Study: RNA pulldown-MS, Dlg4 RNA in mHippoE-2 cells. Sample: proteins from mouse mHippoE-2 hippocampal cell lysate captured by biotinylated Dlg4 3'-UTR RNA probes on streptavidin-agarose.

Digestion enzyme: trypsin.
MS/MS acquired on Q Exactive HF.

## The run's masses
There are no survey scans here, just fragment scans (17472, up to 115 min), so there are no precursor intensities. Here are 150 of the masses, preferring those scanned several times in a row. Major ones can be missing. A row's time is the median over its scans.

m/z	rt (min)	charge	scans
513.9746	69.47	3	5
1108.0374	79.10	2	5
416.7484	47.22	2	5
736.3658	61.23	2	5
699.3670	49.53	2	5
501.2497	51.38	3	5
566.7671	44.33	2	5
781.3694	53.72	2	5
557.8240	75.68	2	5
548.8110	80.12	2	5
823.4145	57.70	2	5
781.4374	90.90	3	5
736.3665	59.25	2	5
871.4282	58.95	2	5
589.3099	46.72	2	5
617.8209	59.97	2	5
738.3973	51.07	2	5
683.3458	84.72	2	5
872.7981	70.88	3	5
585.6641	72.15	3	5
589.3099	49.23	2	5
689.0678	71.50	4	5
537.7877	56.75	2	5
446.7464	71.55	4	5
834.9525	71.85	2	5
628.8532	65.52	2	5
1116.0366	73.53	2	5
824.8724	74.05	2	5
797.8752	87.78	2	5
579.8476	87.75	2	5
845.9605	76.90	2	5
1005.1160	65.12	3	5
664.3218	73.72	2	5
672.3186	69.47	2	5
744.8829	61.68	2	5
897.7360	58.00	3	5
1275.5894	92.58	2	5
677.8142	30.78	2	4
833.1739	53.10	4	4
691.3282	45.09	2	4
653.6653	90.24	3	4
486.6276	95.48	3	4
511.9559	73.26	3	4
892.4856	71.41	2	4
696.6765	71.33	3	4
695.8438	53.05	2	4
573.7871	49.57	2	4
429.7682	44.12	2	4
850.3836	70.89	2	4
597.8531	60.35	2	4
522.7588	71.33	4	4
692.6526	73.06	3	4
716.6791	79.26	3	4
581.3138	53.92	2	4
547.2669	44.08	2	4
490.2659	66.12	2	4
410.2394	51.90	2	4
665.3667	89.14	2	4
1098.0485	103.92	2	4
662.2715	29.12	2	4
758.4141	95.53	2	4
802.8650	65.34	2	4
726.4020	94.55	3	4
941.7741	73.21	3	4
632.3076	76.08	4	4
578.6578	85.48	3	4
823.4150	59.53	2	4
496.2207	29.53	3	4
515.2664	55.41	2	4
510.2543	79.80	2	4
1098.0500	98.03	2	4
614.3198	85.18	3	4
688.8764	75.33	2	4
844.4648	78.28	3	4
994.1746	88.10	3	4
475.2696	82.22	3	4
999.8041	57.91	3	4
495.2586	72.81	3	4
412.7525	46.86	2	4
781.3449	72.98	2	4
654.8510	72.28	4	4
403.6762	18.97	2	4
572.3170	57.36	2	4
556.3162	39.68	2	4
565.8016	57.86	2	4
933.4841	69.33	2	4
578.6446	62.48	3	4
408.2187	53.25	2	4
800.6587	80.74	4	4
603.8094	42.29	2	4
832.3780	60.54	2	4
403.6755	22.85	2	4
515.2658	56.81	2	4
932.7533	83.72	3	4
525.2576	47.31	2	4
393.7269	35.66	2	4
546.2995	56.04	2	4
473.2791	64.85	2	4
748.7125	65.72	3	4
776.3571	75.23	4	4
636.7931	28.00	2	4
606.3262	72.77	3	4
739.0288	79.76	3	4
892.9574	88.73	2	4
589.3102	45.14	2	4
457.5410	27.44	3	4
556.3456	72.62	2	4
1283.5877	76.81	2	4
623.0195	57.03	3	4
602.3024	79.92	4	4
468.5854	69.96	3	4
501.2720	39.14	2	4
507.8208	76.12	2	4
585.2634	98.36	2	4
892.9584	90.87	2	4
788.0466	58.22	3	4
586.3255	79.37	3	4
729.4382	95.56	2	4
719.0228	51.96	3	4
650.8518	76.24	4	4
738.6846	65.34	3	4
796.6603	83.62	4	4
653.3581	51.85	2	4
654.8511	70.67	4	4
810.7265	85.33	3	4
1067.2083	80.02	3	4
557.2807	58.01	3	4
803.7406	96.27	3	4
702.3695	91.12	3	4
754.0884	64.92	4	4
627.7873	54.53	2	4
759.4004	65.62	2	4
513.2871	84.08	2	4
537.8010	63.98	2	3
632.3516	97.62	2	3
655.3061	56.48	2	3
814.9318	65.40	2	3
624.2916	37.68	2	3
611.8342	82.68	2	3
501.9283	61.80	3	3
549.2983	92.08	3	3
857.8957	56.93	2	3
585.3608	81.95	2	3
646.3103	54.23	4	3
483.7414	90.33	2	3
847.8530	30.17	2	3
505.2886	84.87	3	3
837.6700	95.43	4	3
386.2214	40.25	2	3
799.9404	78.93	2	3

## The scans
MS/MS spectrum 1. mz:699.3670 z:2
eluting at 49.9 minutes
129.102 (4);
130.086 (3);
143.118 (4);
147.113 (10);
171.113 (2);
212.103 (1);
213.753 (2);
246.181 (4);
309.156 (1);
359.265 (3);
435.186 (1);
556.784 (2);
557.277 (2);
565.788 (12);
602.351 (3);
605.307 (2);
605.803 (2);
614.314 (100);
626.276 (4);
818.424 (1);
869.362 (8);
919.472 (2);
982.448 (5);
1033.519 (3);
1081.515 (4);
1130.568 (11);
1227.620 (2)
What each peak is: [(147.11, "y1+ +K"), (246.18, "y2+ +V"), (359.27, "y3+ +L"), (602.35, "y5+ +QD"), (818.42, "y7+ +TD"), (919.47, "y8+ +T"), (1033.52, "y9+ +N"), (1130.57, "y10+ +P"), (565.79, "y10++"), (1227.62, "y11+ +P"), (614.31, "y11++"), (171.11, "b2+ +GL"), (129.10, "y1-H2O+"), (130.09, "y1-NH3+"), (556.78, "y10-H2O++"), (557.28, "y10-NH3++"), (605.31, "y11-H2O++"), (605.80, "y11-NH3++"), (143.12, "a2+"), (212.10, "internal PN"), (309.16, "internal PPN"), (626.28, "internal PPNTTD")]
Peptide: GLPPNTTDQDLVK (secure, 99%)
Protein: RNA-binding motif, single-stranded-interacting protein 1 (Rbms1, Q91W59)

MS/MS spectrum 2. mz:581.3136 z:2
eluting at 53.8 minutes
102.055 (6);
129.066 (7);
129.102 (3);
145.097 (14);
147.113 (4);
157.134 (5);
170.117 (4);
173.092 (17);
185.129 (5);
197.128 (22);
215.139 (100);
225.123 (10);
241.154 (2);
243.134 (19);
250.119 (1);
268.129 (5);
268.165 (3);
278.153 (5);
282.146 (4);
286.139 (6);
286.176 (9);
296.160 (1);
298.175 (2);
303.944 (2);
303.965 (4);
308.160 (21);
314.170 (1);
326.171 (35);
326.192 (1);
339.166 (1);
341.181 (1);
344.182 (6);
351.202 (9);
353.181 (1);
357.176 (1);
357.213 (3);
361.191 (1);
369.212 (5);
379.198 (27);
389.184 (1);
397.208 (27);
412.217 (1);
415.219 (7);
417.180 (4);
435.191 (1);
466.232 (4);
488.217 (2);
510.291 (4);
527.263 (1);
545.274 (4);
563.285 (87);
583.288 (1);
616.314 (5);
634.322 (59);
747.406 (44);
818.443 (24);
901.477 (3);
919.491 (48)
What each peak is: [(147.11, "y1+ +K"), (278.15, "y2+ +M"), (379.20, "y3+ +T"), (466.23, "y4+ +S"), (563.29, "y5+ +P"), (282.15, "y5++"), (634.32, "y6+ +A"), (747.41, "y7+ +L"), (818.44, "y8+ +A"), (919.49, "y9+ +T"), (243.13, "b2+ +EI"), (344.18, "b3+ +T"), (415.22, "b4+ +A"), (129.10, "y1-H2O+"), (361.19, "y3-H2O+"), (545.27, "y5-H2O+"), (616.31, "y6-H2O+"), (901.48, "y9-H2O+"), (225.12, "b2-H2O+"), (326.17, "b3-H2O+"), (397.21, "b4-H2O+"), (510.29, "b5-H2O+"), (102.06, "a1+"), (215.14, "a2+"), (145.10, "internal TA-CO"), (157.13, "internal AL-CO"), (173.09, "internal TA"), (185.13, "internal AL"), (268.13, "internal PST-H2O"), (268.17, "internal ITA-H2O"), (286.14, "internal PST"), (286.18, "internal ITA"), (357.18, "internal APST"), (357.21, "internal TALA"), (369.21, "internal LAPS"), (417.18, "internal PSTM")]
Peptide: EITALAPSTMK (secure, 99%)
Protein: Actin, cytoplasmic 2 (Actg1, P63260) (or a close relative)

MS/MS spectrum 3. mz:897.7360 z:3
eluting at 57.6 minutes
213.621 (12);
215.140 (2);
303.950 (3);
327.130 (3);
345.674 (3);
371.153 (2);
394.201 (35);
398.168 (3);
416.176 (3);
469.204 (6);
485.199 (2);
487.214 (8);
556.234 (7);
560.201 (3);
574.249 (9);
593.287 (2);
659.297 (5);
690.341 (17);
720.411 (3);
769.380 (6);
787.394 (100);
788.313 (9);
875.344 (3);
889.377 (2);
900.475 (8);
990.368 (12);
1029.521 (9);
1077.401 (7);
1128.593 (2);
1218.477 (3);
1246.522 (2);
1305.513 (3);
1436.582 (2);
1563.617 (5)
What each peak is: [(593.29, "y6+"), (690.34, "y7+ +P"), (345.67, "y7++"), (787.39, "y8+ +P"), (394.20, "y8++"), (900.48, "y9+ +I"), (1029.52, "y10+ +E"), (1128.59, "y11+ +V"), (416.18, "b5+"), (487.21, "b6+ +A"), (574.25, "b7+ +S"), (1246.52, "b13+"), (1563.62, "b16+ +DSD"), (769.38, "y8-H2O+"), (327.13, "b4-H2O+"), (398.17, "b5-H2O+"), (469.20, "b6-H2O+"), (556.23, "b7-H2O+"), (371.15, "internal SPAD"), (560.20, "internal PADM[+15.9949]E")]
Peptide: EGSAAASPADM[+15.9949]ELDSDVEIPPGSQSSK (probable, 90%)
Protein: Zinc finger CCHC domain-containing protein 8 (Zcchc8, Q9CYA6)

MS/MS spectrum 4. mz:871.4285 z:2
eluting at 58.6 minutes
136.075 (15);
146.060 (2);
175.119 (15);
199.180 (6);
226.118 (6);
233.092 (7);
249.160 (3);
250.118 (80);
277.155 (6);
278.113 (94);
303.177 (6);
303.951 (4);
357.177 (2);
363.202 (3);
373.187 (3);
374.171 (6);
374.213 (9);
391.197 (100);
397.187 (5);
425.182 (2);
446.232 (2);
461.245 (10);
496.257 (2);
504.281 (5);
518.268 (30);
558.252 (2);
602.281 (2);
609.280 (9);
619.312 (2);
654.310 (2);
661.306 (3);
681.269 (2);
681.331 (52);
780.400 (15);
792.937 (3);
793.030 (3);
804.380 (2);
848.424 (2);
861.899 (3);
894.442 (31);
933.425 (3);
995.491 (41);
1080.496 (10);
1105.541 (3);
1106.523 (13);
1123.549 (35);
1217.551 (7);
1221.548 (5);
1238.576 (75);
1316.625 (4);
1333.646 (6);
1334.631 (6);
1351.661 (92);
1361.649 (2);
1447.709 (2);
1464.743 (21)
What each peak is: [(175.12, "y1+ +R"), (303.18, "y2+ +Q"), (374.21, "y3+ +A"), (461.25, "y4+ +S"), (518.27, "y5+ +G"), (681.33, "y6+ +Y"), (780.40, "y7+ +V"), (894.44, "y8+ +N"), (995.49, "y9+ +T"), (1123.55, "y10+ +Q"), (1238.58, "y11+ +D"), (1351.66, "y12+ +L"), (1464.74, "y13+ +I"), (278.11, "b2+ +NY"), (391.20, "b3+ +I"), (504.28, "b4+ +L"), (619.31, "b5+ +D"), (1105.54, "y10-H2O+"), (1106.52, "y10-NH3+"), (1221.55, "y11-NH3+"), (1333.65, "y12-H2O+"), (1334.63, "y12-NH3+"), (1447.71, "y13-NH3+"), (373.19, "b3-H2O+"), (374.17, "b3-NH3+"), (602.28, "b5-NH3+"), (250.12, "a2+"), (363.20, "a3+"), (249.16, "internal YI-CO"), (277.16, "internal YI"), (357.18, "internal LDQ"), (136.08, "immonium Y")]
Peptide: NYILDQTNVYGSAQR (secure, 99%)
Protein: Heterogeneous nuclear ribonucleoprotein U-like protein 1 (Hnrnpul1, Q8VDM6)

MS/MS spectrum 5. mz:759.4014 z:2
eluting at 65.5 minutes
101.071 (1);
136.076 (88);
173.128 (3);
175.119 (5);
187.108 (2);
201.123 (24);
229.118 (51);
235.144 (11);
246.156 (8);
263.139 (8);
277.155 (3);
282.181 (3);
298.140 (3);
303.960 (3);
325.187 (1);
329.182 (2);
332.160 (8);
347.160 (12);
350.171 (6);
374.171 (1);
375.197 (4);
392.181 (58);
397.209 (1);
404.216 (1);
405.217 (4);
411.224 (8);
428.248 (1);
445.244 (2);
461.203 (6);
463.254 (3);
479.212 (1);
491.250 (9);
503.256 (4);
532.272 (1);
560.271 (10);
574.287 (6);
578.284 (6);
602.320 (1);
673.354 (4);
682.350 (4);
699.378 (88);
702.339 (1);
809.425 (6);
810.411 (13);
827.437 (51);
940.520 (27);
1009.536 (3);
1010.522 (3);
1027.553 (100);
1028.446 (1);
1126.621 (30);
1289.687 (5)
What each peak is: [(175.12, "y1+ +R"), (246.16, "y2+ +A"), (375.20, "y3+ +E"), (503.26, "y4+ +Q"), (602.32, "y5+ +V"), (699.38, "y6+ +P"), (827.44, "y7+ +Q"), (940.52, "y8+ +I"), (1027.55, "y9+ +S"), (1126.62, "y10+ +V"), (1289.69, "y11+ +Y"), (229.12, "b2+ +DL"), (392.18, "b3+ +Y"), (491.25, "b4+ +V"), (578.28, "b5+ +S"), (682.35, "y6-NH3+"), (809.43, "y7-H2O+"), (810.41, "y7-NH3+"), (405.22, "y7-H2O++"), (1009.54, "y9-H2O+"), (1010.52, "y9-NH3+"), (374.17, "b3-H2O+"), (560.27, "b5-H2O+"), (673.35, "b6-H2O+"), (201.12, "a2+"), (463.25, "a4+"), (187.11, "internal VS"), (235.14, "internal YV-CO"), (263.14, "internal YV"), (277.16, "internal LY"), (325.19, "internal QPV"), (329.18, "internal SIQ"), (332.16, "internal YVS-H2O"), (350.17, "internal YVS"), (428.25, "internal VSIQ"), (101.07, "immonium Q"), (136.08, "immonium Y")]
Peptide: DLYVSIQPVQEAR (secure, 99%)
Protein: RNA 3'-terminal phosphate cyclase (RtcA, Q9D7H3)

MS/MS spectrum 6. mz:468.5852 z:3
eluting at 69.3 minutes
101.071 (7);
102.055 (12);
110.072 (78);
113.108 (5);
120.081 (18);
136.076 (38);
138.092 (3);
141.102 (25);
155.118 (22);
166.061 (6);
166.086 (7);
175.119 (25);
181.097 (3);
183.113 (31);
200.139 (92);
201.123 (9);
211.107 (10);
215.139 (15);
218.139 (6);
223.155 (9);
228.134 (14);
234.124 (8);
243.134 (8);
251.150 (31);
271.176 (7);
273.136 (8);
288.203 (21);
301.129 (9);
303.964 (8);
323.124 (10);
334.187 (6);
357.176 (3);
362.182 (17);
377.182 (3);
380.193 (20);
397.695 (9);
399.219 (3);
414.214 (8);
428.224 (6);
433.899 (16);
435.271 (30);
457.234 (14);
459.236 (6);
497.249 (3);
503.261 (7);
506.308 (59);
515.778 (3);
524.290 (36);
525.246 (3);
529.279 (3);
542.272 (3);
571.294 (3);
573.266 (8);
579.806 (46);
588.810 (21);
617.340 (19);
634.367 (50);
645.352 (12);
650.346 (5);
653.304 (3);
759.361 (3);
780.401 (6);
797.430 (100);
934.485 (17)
What each peak is: [(175.12, "y1+ +R"), (288.20, "y2+ +L"), (435.27, "y3+ +F"), (218.14, "y3++"), (506.31, "y4+ +A"), (634.37, "y5+ +Q"), (797.43, "y6+ +Y"), (399.22, "y6++"), (934.49, "y7+ +H"), (524.29, "y8++ +L"), (588.81, "y9++ +E"), (645.35, "y10++ +L"), (228.13, "b2+ +NL"), (357.18, "b3+ +E"), (271.18, "y2-NH3+"), (617.34, "y5-NH3+"), (780.40, "y6-NH3+"), (459.24, "y7-NH3++"), (515.78, "y8-NH3++"), (579.81, "y9-H2O++"), (211.11, "b2-NH3+"), (377.18, "b6-NH3++"), (200.14, "a2+"), (215.14, "internal LE-CO"), (223.16, "internal LH-CO"), (243.13, "internal LE"), (251.15, "internal LH"), (273.14, "internal HY-CO"), (301.13, "internal HY"), (362.18, "internal ELH-H2O"), (380.19, "internal ELH"), (414.21, "internal LHY"), (542.27, "internal LHYQ"), (101.07, "immonium Q"), (102.06, "immonium E"), (110.07, "immonium H"), (120.08, "immonium F"), (136.08, "immonium Y")]
Peptide: NLELHYQAFLR (secure, 99%)
Protein: Plectin (Plec, Q9QXS1)

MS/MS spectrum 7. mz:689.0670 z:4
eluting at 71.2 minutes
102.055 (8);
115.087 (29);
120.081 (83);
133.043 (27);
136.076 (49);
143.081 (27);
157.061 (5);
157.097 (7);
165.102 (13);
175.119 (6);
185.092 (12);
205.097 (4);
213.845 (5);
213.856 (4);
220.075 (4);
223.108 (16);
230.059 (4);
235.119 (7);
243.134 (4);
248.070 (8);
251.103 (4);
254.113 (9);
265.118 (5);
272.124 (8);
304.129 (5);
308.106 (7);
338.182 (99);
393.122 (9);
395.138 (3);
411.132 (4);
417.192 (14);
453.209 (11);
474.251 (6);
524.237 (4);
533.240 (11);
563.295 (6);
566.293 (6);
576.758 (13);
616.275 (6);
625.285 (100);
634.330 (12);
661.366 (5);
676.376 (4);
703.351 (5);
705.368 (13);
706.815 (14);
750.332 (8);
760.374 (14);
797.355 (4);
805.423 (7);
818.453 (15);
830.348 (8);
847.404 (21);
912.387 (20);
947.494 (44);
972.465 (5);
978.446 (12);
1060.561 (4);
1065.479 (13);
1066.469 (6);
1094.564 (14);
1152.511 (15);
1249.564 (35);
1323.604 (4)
What each peak is: [(175.12, "y1+ +R"), (338.18, "y2+ +Y"), (453.21, "y3+ +D"), (566.29, "y4+ +I"), (703.35, "y5+ +H"), (760.37, "y6+ +G"), (847.40, "y7+ +S"), (978.45, "y8+ +M"), (1065.48, "y9+ +S"), (533.24, "y9++"), (1152.51, "y10+ +S"), (576.76, "y10++"), (1249.56, "y11+ +P"), (625.29, "y11++"), (417.19, "y11+++"), (706.82, "y12++ +Y"), (750.33, "y13++ +S"), (830.35, "y14++ +C[+57.0215]"), (143.08, "b2+ +AA"), (634.33, "b7+"), (705.37, "b8+ +A"), (818.45, "b9+ +L"), (947.49, "b10+ +E"), (474.25, "b10++"), (1094.56, "b11+ +F"), (524.24, "y9-H2O++"), (616.28, "y11-H2O++"), (1323.60, "b13-H2O+"), (115.09, "a2+"), (157.10, "internal SP-CO"), (185.09, "internal SP"), (220.08, "internal C[+57.0215]S-CO"), (223.11, "internal SY-CO"), (230.06, "internal C[+57.0215]S-H2O"), (235.12, "internal PH"), (243.13, "internal LE"), (248.07, "internal C[+57.0215]S"), (251.10, "internal SY"), (254.11, "internal PSS-H2O"), (272.12, "internal PSS"), (308.11, "internal FC[+57.0215]"), (393.12, "internal C[+57.0215]SY-H2O"), (395.14, "internal FC[+57.0215]S"), (411.13, "internal C[+57.0215]SY"), (661.37, "internal PHLALE"), (102.06, "immonium E"), (120.08, "immonium F"), (133.04, "immonium C(cam)"), (136.08, "immonium Y")]
Peptide: AAGSPHLALEFC[+57.0215]SYPSSMSGHIDYR (secure, 99%)
Protein: Target of EGR1 protein 1 (Toe1, Q9D2E2)

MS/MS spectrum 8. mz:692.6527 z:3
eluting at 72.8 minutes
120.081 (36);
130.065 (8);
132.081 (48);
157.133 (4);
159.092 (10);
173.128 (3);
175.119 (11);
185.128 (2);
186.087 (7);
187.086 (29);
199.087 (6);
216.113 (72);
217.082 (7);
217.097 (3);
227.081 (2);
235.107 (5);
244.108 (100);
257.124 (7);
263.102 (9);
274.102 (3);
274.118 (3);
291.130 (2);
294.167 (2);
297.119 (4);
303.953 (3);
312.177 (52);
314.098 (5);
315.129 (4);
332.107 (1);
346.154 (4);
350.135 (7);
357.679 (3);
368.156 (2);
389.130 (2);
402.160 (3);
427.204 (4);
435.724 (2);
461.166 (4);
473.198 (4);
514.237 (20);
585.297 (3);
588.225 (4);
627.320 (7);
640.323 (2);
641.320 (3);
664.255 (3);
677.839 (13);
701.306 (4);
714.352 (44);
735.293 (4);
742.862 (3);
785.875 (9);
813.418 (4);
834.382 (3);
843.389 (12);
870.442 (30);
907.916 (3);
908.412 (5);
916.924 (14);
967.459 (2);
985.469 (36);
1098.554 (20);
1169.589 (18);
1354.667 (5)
What each peak is: [(175.12, "y1+ +R"), (312.18, "y2+ +H"), (427.20, "y3+ +D"), (514.24, "y4+ +S"), (627.32, "y5+ +I"), (714.35, "y6+ +S"), (357.68, "y6++"), (813.42, "y7+ +V"), (870.44, "y8+ +G"), (435.72, "y8++"), (985.47, "y9+ +D"), (1098.55, "y10+ +L"), (1169.59, "y11+ +A"), (585.30, "y11++"), (1354.67, "y13+ +GQ"), (677.84, "y13++"), (785.88, "y15++ +SE"), (843.39, "y16++ +D"), (916.92, "y17++ +F"), (244.11, "b2+ +GW"), (294.17, "y2-H2O+"), (967.46, "y9-H2O+"), (640.32, "y12-H2O++"), (834.38, "y16-H2O++"), (907.92, "y17-H2O++"), (908.41, "y17-NH3++"), (216.11, "a2+"), (157.13, "internal AL-CO"), (185.13, "internal AL"), (186.09, "internal GQ"), (217.08, "internal SE"), (235.11, "internal FD-CO"), (257.12, "internal GQA"), (263.10, "internal FD"), (274.10, "internal SEG"), (297.12, "internal EGQ-H2O"), (314.10, "internal DSE-H2O"), (315.13, "internal EGQ"), (332.11, "internal DSE"), (350.14, "internal FDS"), (389.13, "internal DSEG"), (402.16, "internal SEGQ"), (120.08, "immonium F"), (159.09, "immonium W")]
Peptide: GWFDSEGQALDGVSISDHR (secure, 99%)
Protein: Replication protein A 70 kDa DNA-binding subunit (Rpa1, Q8VEE4)

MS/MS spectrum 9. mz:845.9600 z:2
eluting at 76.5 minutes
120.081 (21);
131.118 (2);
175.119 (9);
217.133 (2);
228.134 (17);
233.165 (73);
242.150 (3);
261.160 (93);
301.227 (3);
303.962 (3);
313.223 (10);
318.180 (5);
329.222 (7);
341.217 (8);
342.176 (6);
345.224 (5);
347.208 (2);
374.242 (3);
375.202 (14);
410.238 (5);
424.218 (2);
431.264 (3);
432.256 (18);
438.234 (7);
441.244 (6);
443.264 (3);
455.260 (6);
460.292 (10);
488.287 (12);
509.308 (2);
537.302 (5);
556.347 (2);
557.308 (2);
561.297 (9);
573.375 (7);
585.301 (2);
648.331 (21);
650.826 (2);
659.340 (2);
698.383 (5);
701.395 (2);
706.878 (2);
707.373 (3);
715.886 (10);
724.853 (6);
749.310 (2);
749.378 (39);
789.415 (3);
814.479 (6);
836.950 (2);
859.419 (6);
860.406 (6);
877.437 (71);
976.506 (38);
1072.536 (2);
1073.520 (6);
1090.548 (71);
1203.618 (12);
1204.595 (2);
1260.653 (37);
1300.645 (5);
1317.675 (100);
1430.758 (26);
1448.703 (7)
What each peak is: [(175.12, "y1+ +R"), (345.22, "y3+ +GL"), (432.26, "y4+ +S"), (561.30, "y5+ +E"), (648.33, "y6+ +S"), (749.38, "y7+ +T"), (877.44, "y8+ +Q"), (976.51, "y9+ +V"), (1090.55, "y10+ +N"), (1260.65, "y12+ +GL"), (1317.68, "y13+ +G"), (659.34, "y13++"), (1430.76, "y14+ +I"), (715.89, "y14++"), (789.42, "y15++ +F"), (261.16, "b2+ +LF"), (374.24, "b3+ +I"), (431.26, "b4+ +G"), (488.29, "b5+ +G"), (814.48, "b8+ +LNV"), (859.42, "y8-H2O+"), (860.41, "y8-NH3+"), (1072.54, "y10-H2O+"), (1073.52, "y10-NH3+"), (1300.65, "y13-NH3+"), (650.83, "y13-NH3++"), (706.88, "y14-H2O++"), (707.37, "y14-NH3++"), (698.38, "b7-NH3+"), (233.17, "a2+"), (460.29, "a5+"), (836.95, "prec-H2O++"), (228.13, "internal LN"), (318.18, "internal FIG"), (341.22, "internal IGGL"), (342.18, "internal NVQ"), (375.20, "internal FIGG"), (455.26, "internal LNVQ"), (120.08, "immonium F")]
Peptide: LFIGGLNVQTSESGLR (secure, 99%)
Protein: Heterogeneous nuclear ribonucleoprotein A0 (Hnrnpa0, Q9CX86)

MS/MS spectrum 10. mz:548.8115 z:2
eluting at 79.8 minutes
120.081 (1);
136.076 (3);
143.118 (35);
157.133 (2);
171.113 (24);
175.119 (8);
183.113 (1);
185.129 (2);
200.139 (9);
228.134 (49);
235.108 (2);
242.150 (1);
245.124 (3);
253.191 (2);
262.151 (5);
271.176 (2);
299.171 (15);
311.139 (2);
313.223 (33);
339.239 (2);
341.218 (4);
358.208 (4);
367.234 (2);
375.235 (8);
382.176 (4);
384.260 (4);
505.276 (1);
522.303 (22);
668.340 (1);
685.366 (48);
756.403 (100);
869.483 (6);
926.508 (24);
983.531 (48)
What each peak is: [(175.12, "y1+ +R"), (262.15, "y2+ +S"), (375.24, "y3+ +L"), (522.30, "y4+ +F"), (685.37, "y5+ +Y"), (756.40, "y6+ +A"), (869.48, "y7+ +I"), (926.51, "y8+ +G"), (983.53, "y9+ +G"), (171.11, "b2+ +LG"), (228.13, "b3+ +G"), (341.22, "b4+ +I"), (245.12, "y2-NH3+"), (358.21, "y3-NH3+"), (505.28, "y4-NH3+"), (668.34, "y5-NH3+"), (143.12, "a2+"), (200.14, "a3+"), (313.22, "a4+"), (157.13, "internal IA-CO"), (185.13, "internal IA"), (235.11, "internal AY"), (242.15, "internal GIA"), (299.17, "internal GGIA"), (311.14, "internal YF"), (382.18, "internal AYF"), (120.08, "immonium F"), (136.08, "immonium Y")]
Peptide: LGGIAYFLSR (secure, 99%)
Protein: ATP-dependent DNA/RNA helicase DHX36 (Dhx36, Q8VHK9)

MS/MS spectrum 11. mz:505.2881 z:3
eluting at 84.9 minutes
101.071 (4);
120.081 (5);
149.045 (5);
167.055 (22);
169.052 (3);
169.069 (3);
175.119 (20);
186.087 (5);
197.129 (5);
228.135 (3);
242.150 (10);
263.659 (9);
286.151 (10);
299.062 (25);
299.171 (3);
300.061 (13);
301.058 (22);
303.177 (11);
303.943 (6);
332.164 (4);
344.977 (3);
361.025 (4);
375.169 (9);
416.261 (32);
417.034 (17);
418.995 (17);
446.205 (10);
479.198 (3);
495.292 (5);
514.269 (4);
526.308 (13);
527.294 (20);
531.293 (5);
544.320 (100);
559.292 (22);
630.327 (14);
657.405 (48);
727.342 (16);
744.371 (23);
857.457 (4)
What each peak is: [(175.12, "y1+ +R"), (303.18, "y2+ +Q"), (416.26, "y3+ +I"), (544.32, "y4+ +Q"), (657.41, "y5+ +L"), (228.14, "b3+ +AGV"), (375.17, "b4+ +M[+15.9949]"), (446.21, "b5+ +A"), (559.29, "b6+ +L"), (630.33, "b7+ +A"), (744.37, "b8+ +N"), (857.46, "b9+ +L"), (286.15, "y2-NH3+"), (526.31, "y4-H2O+"), (527.29, "y4-NH3+"), (495.29, "b6-CH4SO+"), (727.34, "b8-NH3+"), (101.07, "a2+"), (531.29, "a6+"), (186.09, "internal AN"), (242.15, "internal LQ"), (299.17, "internal LAN"), (332.16, "internal M[+15.9949]AL")]
Peptide: AGVM[+15.9949]ALANLLQIQR (secure, 99%)
Protein: RNA transcription, translation and transport factor protein (RTRAF, Q9CQE8)

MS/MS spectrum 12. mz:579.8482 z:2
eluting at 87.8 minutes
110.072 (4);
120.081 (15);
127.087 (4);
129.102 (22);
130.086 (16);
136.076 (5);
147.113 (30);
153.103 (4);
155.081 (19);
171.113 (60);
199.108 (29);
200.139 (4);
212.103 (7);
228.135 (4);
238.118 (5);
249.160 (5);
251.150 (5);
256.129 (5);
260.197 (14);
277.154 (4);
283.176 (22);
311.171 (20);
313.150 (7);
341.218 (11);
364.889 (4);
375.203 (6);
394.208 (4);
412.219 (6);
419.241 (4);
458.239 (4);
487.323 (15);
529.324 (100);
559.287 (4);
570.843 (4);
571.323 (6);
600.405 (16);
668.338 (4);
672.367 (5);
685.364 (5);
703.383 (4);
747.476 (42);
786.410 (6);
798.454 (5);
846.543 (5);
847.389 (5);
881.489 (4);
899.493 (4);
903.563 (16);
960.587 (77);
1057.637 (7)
What each peak is: [(147.11, "y1+ +K"), (260.20, "y2+ +L"), (487.32, "y4+ +NL"), (600.41, "y5+ +L"), (747.48, "y6+ +F"), (846.54, "y7+ +V"), (903.56, "y8+ +G"), (960.59, "y9+ +G"), (1057.64, "y10+ +P"), (529.32, "y10++"), (199.11, "b2+ +TP"), (256.13, "b3+ +G"), (313.15, "b4+ +G"), (412.22, "b5+ +V"), (559.29, "b6+ +F"), (672.37, "b7+ +L"), (786.41, "b8+ +N"), (899.49, "b9+ +L"), (129.10, "y1-H2O+"), (130.09, "y1-NH3+"), (238.12, "b3-H2O+"), (394.21, "b5-H2O+"), (881.49, "b9-H2O+"), (171.11, "a2+"), (228.14, "a3+"), (570.84, "prec-H2O++"), (127.09, "internal PG-CO"), (155.08, "internal PG"), (212.10, "internal PGG"), (311.17, "internal PGGV"), (341.22, "internal LNL"), (375.20, "internal FLN"), (458.24, "internal PGGVF"), (571.32, "internal PGGVFL"), (120.08, "immonium F")]
Peptide: TPGGVFLNLLK (secure, 99%)
Protein: Phosphorylated adapter RNA export protein (Phax, Q9JJT9)

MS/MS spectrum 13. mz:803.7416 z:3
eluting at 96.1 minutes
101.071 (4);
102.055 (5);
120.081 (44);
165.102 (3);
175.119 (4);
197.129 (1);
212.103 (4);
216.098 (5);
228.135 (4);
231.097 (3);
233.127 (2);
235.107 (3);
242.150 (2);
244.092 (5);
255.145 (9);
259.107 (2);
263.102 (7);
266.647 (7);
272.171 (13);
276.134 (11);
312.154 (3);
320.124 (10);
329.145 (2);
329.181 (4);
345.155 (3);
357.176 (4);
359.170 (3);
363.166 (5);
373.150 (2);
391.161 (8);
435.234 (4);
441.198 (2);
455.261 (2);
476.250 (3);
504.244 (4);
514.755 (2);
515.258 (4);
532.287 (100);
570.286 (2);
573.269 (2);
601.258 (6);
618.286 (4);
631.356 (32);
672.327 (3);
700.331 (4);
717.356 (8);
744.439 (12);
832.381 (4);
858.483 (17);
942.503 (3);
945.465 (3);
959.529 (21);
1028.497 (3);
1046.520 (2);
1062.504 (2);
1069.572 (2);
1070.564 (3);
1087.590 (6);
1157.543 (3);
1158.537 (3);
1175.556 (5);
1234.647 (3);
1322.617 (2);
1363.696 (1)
What each peak is: [(175.12, "y1+ +R"), (272.17, "y2+ +P"), (435.23, "y3+ +Y"), (532.29, "y4+ +P"), (266.65, "y4++"), (631.36, "y5+ +V"), (744.44, "y6+ +L"), (858.48, "y7+ +N"), (959.53, "y8+ +T"), (1087.59, "y9+ +Q"), (1234.65, "y10+ +F"), (1363.70, "y11+ +E"), (263.10, "b2+ +FD"), (320.12, "b3+ +G"), (391.16, "b4+ +A"), (504.24, "b5+ +L"), (618.29, "b6+ +N"), (717.36, "b7+ +V"), (832.38, "b8+ +D"), (945.47, "b9+ +L"), (1046.52, "b10+ +T"), (1175.56, "b11+ +E"), (1322.62, "b12+ +F"), (255.15, "y2-NH3+"), (515.26, "y4-NH3+"), (942.50, "y8-NH3+"), (1069.57, "y9-H2O+"), (1070.56, "y9-NH3+"), (373.15, "b4-H2O+"), (601.26, "b6-NH3+"), (700.33, "b7-NH3+"), (1028.50, "b10-H2O+"), (1157.54, "b11-H2O+"), (1158.54, "b11-NH3+"), (235.11, "a2+"), (363.17, "a4+"), (476.25, "a5+"), (197.13, "internal VP"), (216.10, "internal TN"), (228.14, "internal LN"), (231.10, "internal TE"), (242.15, "internal GAL"), (244.09, "internal DGA"), (276.13, "internal FQ"), (329.15, "internal NVD"), (329.18, "internal TNL"), (357.18, "internal DGAL"), (101.07, "immonium Q"), (102.06, "immonium E"), (120.08, "immonium F")]
Peptide: FDGALNVDLTEFQTNLVPYPR (secure, 99%)
Protein: Tubulin alpha-1A chain (Tuba1a, P68369) (or a close relative)

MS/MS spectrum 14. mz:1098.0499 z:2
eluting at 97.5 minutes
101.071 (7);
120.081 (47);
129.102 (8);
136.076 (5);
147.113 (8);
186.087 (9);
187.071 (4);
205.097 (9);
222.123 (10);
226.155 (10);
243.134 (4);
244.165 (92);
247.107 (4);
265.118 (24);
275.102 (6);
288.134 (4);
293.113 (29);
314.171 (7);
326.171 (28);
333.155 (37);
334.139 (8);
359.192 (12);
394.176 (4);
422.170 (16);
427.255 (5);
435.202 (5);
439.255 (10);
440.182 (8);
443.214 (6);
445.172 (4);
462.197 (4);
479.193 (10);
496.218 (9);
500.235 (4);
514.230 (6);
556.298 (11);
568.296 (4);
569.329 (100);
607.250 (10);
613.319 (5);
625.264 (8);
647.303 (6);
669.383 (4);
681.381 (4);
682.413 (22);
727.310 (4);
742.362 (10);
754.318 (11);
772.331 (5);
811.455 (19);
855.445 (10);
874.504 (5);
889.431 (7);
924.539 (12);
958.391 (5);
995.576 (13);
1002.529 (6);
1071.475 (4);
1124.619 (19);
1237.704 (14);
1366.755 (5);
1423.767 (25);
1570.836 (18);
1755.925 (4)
What each peak is: [(147.11, "y1+ +K"), (244.17, "y2+ +P"), (359.19, "y3+ +D"), (569.33, "y5+ +PI"), (682.41, "y6+ +L"), (811.46, "y7+ +E"), (924.54, "y8+ +I"), (995.58, "y9+ +A"), (1124.62, "y10+ +E"), (1237.70, "y11+ +I"), (1366.76, "y12+ +E"), (1423.77, "y13+ +G"), (1570.84, "y14+ +F"), (1755.93, "y16+ +GQ"), (293.11, "b2+ +EY"), (440.18, "b3+ +F"), (625.26, "b5+ +GQ"), (772.33, "b6+ +F"), (958.39, "b8+ +GE"), (1071.48, "b9+ +I"), (129.10, "y1-H2O+"), (226.16, "y2-H2O+"), (275.10, "b2-H2O+"), (422.17, "b3-H2O+"), (479.19, "b4-H2O+"), (607.25, "b5-H2O+"), (754.32, "b6-H2O+"), (265.12, "a2+"), (186.09, "internal GQ"), (187.07, "internal GE"), (205.10, "internal FG"), (243.13, "internal EI"), (314.17, "internal IEA"), (326.17, "internal PID"), (333.16, "internal FGQ"), (334.14, "internal FGE"), (427.26, "internal IEAI"), (439.26, "internal LPID"), (443.21, "internal EIEA"), (462.20, "internal QFGE"), (496.22, "internal YFGQ"), (101.07, "immonium Q"), (120.08, "immonium F"), (136.08, "immonium Y")]
Peptide: EYFGQFGEIEAIELPIDPK (secure, 99%)
Protein: Heterogeneous nuclear ribonucleoprotein A/B (Hnrnpab, Q99020)

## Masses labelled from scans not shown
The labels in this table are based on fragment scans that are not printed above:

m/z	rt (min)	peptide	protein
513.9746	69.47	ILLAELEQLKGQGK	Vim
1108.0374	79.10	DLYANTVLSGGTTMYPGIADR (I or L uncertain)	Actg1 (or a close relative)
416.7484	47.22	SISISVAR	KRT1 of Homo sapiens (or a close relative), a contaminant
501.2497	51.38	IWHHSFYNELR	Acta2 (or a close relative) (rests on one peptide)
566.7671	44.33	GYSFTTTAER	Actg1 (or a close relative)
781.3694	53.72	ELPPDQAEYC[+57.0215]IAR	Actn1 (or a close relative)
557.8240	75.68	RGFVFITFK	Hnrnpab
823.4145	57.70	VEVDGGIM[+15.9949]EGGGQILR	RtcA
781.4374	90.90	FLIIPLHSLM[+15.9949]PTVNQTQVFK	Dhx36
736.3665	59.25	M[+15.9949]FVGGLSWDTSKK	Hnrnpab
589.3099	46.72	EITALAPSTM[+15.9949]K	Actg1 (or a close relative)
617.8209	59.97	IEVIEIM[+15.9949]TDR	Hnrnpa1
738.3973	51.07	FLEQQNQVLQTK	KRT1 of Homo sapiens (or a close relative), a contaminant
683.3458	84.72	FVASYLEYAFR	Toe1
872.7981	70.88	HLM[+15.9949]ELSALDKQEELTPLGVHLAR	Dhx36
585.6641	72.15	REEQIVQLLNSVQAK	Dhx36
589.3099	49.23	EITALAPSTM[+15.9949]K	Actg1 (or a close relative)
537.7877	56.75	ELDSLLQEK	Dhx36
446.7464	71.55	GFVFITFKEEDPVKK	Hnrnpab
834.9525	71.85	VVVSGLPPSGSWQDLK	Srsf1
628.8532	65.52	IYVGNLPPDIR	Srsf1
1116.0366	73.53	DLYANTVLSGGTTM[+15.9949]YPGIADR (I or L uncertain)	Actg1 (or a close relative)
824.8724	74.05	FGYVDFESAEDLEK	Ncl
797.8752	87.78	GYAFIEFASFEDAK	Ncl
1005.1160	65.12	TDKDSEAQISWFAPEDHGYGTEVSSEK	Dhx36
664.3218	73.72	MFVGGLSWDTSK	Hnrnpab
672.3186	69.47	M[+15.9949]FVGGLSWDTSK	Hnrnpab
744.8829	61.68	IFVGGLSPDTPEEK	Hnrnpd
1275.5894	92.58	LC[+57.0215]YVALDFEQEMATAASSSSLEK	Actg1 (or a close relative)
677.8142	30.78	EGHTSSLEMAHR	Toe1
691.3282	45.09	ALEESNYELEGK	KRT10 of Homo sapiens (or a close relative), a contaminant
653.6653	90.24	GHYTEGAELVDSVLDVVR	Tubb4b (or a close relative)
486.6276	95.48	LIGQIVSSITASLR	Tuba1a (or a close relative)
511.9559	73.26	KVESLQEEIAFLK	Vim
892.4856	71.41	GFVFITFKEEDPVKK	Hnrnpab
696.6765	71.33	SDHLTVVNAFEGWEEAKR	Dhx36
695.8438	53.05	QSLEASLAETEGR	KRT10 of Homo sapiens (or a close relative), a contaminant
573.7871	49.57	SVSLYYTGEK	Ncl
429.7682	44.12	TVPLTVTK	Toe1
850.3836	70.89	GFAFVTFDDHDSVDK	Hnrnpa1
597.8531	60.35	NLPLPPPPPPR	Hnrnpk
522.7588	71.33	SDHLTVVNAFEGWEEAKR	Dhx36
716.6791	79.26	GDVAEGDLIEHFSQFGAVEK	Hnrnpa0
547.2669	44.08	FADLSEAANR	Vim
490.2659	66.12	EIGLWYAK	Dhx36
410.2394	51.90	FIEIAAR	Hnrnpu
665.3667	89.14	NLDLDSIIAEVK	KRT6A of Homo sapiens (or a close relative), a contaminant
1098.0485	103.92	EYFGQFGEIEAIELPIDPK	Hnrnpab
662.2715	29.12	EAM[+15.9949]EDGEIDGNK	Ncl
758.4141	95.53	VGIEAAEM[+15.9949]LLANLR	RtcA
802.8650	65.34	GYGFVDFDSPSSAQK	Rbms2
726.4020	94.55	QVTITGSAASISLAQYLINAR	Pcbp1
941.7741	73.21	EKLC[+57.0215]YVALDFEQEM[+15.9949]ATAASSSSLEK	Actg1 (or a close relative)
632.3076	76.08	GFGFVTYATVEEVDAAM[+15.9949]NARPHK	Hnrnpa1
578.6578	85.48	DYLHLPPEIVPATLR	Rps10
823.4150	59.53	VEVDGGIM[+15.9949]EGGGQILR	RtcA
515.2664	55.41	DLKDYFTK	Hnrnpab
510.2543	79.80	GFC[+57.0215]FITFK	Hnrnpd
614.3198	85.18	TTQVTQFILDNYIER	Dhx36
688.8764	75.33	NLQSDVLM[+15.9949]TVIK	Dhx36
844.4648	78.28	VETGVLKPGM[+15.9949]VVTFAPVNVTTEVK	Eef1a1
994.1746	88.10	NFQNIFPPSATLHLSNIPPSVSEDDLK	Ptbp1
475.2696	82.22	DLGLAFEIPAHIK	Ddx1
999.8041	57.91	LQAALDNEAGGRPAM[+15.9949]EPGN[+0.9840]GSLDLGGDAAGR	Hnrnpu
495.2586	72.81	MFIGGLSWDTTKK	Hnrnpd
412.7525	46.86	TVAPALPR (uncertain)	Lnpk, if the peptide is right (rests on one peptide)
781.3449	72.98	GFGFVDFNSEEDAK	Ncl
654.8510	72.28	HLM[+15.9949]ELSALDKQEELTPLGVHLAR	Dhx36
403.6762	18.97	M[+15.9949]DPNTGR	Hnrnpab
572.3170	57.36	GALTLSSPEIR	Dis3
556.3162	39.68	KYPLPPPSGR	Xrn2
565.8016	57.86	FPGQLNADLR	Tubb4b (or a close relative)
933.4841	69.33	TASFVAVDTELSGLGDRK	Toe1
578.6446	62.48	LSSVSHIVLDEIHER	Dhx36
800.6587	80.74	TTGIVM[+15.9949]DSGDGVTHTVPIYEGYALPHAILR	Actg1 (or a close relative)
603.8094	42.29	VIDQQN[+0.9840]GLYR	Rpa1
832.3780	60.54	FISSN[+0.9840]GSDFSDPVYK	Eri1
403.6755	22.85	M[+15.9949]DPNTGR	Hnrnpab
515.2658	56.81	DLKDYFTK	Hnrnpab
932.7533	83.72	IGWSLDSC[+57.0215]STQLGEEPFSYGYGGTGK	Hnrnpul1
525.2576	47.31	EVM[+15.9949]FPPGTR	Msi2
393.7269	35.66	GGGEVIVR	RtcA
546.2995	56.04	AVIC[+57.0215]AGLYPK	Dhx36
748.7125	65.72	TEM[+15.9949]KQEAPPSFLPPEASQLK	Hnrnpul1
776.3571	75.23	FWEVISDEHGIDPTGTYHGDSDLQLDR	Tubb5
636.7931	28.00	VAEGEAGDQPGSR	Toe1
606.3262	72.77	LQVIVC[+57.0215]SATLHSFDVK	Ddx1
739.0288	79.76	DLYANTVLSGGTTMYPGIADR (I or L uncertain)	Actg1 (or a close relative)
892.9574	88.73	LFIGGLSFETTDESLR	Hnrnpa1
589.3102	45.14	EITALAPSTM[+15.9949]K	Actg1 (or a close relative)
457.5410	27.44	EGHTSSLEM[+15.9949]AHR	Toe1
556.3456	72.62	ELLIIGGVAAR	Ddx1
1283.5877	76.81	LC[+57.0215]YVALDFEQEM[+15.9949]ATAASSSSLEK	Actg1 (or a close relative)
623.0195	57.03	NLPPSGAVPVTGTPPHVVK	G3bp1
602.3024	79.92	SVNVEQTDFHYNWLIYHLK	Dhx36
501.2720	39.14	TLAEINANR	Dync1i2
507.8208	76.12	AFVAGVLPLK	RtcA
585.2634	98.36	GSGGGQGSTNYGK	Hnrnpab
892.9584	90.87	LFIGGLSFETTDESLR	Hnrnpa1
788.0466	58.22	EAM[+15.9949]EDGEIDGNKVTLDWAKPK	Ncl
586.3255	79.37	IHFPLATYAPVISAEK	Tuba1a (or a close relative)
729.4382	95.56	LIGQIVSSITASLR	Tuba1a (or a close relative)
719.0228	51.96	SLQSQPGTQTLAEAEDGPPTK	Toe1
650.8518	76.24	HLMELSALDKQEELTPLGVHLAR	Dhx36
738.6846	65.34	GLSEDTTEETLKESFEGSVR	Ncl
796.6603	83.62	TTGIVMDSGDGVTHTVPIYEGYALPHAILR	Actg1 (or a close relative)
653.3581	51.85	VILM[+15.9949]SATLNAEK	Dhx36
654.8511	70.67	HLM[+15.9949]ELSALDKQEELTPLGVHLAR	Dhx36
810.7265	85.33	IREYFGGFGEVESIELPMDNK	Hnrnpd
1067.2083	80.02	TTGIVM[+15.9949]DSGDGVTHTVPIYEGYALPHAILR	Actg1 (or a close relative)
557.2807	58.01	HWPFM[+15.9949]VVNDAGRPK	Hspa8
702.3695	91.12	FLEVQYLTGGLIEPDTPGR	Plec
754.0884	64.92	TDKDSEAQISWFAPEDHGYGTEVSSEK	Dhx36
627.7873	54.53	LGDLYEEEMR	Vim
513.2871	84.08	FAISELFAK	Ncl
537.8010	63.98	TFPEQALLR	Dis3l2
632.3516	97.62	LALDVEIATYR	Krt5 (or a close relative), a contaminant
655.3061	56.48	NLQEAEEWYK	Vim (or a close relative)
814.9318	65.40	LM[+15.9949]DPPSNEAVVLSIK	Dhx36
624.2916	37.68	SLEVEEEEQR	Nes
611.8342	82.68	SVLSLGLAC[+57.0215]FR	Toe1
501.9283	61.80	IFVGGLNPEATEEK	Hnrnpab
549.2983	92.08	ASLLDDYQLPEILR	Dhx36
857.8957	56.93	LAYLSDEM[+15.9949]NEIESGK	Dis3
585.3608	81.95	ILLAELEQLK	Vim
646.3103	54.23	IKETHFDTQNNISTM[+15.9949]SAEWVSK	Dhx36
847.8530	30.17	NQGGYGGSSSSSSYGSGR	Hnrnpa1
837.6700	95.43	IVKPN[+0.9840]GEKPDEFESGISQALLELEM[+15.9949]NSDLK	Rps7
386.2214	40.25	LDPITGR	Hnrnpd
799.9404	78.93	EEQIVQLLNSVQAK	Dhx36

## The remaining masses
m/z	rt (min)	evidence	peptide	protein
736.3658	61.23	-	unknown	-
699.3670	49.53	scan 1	GLPPNTTDQDLVK	Rbms1
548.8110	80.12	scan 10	LGGIAYFLSR	Dhx36
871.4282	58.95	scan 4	NYILDQTNVYGSAQR	Hnrnpul1
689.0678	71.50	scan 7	AAGSPHLALEFC[+57.0215]SYPSSMSGHIDYR	Toe1
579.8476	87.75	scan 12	TPGGVFLNLLK	Phax
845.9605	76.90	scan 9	LFIGGLNVQTSESGLR	Hnrnpa0
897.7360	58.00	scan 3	EGSAAASPADM[+15.9949]ELDSDVEIPPGSQSSK	Zcchc8
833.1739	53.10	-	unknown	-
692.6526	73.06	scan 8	GWFDSEGQALDGVSISDHR	Rpa1
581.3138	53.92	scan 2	EITALAPSTMK	Actg1 (or a close relative)
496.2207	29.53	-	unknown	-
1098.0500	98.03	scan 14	EYFGQFGEIEAIELPIDPK	Hnrnpab
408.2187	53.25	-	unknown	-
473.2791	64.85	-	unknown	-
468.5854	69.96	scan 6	NLELHYQAFLR	Plec
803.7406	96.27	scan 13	FDGALNVDLTEFQTNLVPYPR	Tuba1a (or a close relative)
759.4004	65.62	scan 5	DLYVSIQPVQEAR	RtcA
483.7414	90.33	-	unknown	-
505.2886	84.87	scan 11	AGVM[+15.9949]ALANLLQIQR	RTRAF

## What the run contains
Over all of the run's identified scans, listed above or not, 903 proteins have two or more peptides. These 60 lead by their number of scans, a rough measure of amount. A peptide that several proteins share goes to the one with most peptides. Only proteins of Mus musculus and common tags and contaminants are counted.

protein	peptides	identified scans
Plectin (Plec, Q9QXS1)	350	645
ATP-dependent DNA/RNA helicase DHX36 (Dhx36, Q8VHK9)	74	402
Actin, cytoplasmic 2 (Actg1, P63260)	34	390
Heterogeneous nuclear ribonucleoprotein A/B (Hnrnpab, Q99020)	38	362
Trypsin (P00761, Sus scrofa), a common contaminant	9	223
Heterogeneous nuclear ribonucleoprotein U-like protein 1 (Hnrnpul1, Q8VDM6)	59	199
Vimentin (Vim, P20152)	57	192
ATP-dependent RNA helicase DDX1 (Ddx1, Q91VR5)	63	186
RNA 3'-terminal phosphate cyclase (RtcA, Q9D7H3)	27	169
Target of EGR1 protein 1 (Toe1, Q9D2E2)	30	153
Filamin-A (Flna, Q8BTM8)	101	143
Heterogeneous nuclear ribonucleoprotein D0 (Hnrnpd, Q60668)	29	143
Alpha-actinin-1 (Actn1, Q7TPR4)	60	120
Exosome RNA helicase MTR4 (Mtrex, Q9CZU3)	56	114
Nestin (Nes, Q6P5H2)	71	112
Myosin-9 (Myh9, Q8VDD5)	76	109
Cytospin-A (Specc1l, Q2KN98)	65	107
Heterogeneous nuclear ribonucleoprotein A1 (Hnrnpa1, P49312)	26	105
Nucleolin (Ncl, P09405)	37	104
Leucine zipper protein 1 (Luzp1, Q8R4U7)	68	102
Protein phosphatase 1 regulatory subunit 12A (Ppp1r12a, Q9DBR7)	59	99
Heat shock cognate 71 kDa protein (Hspa8, P63017)	41	93
RNA-splicing ligase RtcB homolog (Rtcb, Q99LF4)	35	92
Tubulin alpha-1A chain (Tuba1a, P68369) (or a close relative)	28	89
Ras GTPase-activating-like protein IQGAP1 (Iqgap1, Q9JKF1)	63	88
Acetyl-CoA carboxylase 1 (Acaca, Q5SWU9)	65	85
Tubulin beta-4B chain (Tubb4b, P68372)	25	84
Elongation factor 1-alpha 1 (Eef1a1, P10126)	23	82
DIS3-like exonuclease 2 (Dis3l2, Q8CI75)	46	81
tRNA-dihydrouridine(47) synthase [NAD(P)(+)]-like (Dus3l, Q91XI1)	35	79
Replication protein A 70 kDa DNA-binding subunit (Rpa1, Q8VEE4)	33	77
Supervillin (Svil, Q8K4L3)	61	76
Clathrin heavy chain 1 (Cltc, Q68FD5)	58	75
E3 ubiquitin-protein ligase UBR5 (Ubr5, Q80TP3)	61	74
Exosome complex exonuclease RRP44 (Dis3, Q9CSH3)	44	74
5'-3' exoribonuclease 2 (Xrn2, Q9DBR1)	41	72
Zinc finger CCHC domain-containing protein 8 (Zcchc8, Q9CYA6)	27	72
Keratin, type II cytoskeletal 1 (KRT1, P04264, Homo sapiens), a common contaminant	19	72
Rho GTPase-activating protein 21 (Arhgap21, Q6DFV3)	55	70
Filamin-B (Flnb, Q80X90)	64	69
Stalled ribosome sensor GCN1 (Gcn1, E9PVA8)	62	68
Heterogeneous nuclear ribonucleoprotein U (Hnrnpu, Q8VEK3)	30	68
Phosphorylated adapter RNA export protein (Phax, Q9JJT9)	28	67
Striated muscle-specific serine/threonine-protein kinase (Speg, Q62407)	55	65
Cytoplasmic dynein 1 heavy chain 1 (Dync1h1, Q9JHU4)	62	64
Probable ATP-dependent RNA helicase DDX5 (Ddx5, Q61656)	38	63
Spectrin alpha chain, non-erythrocytic 1 (Sptan1, P16546)	59	62
Heterogeneous nuclear ribonucleoprotein Q (Syncrip, Q7TMK9)	28	61
LIM domain and actin-binding protein 1 (Lima1, Q9ERG0)	36	59
Keratin, type II cytoskeletal 5 (Krt5, Q922U2), a common contaminant	28	58
Heat shock protein HSP 90-beta (Hsp90ab1, P11499)	37	57
Lupus La protein homolog (Ssb, P32067)	30	57
Bifunctional glutamate/proline--tRNA ligase (Eprs1, Q8CGC7)	42	56
Cytospin-B (Specc1, Q5SXY1)	44	54
Helicase-like transcription factor (Hltf, Q6PCN7)	38	54
Alpha-actinin-4 (Actn4, P57780)	35	52
Keratin, type I cytoskeletal 10 (KRT10, P13645, Homo sapiens), a common contaminant	16	51
Liprin-beta-1 (Ppfibp1, Q8C8U0)	38	50
Fascin (Fscn1, Q61553)	28	50
CWF19-like protein 1 (Cwf19l1, Q8CI33)	25	50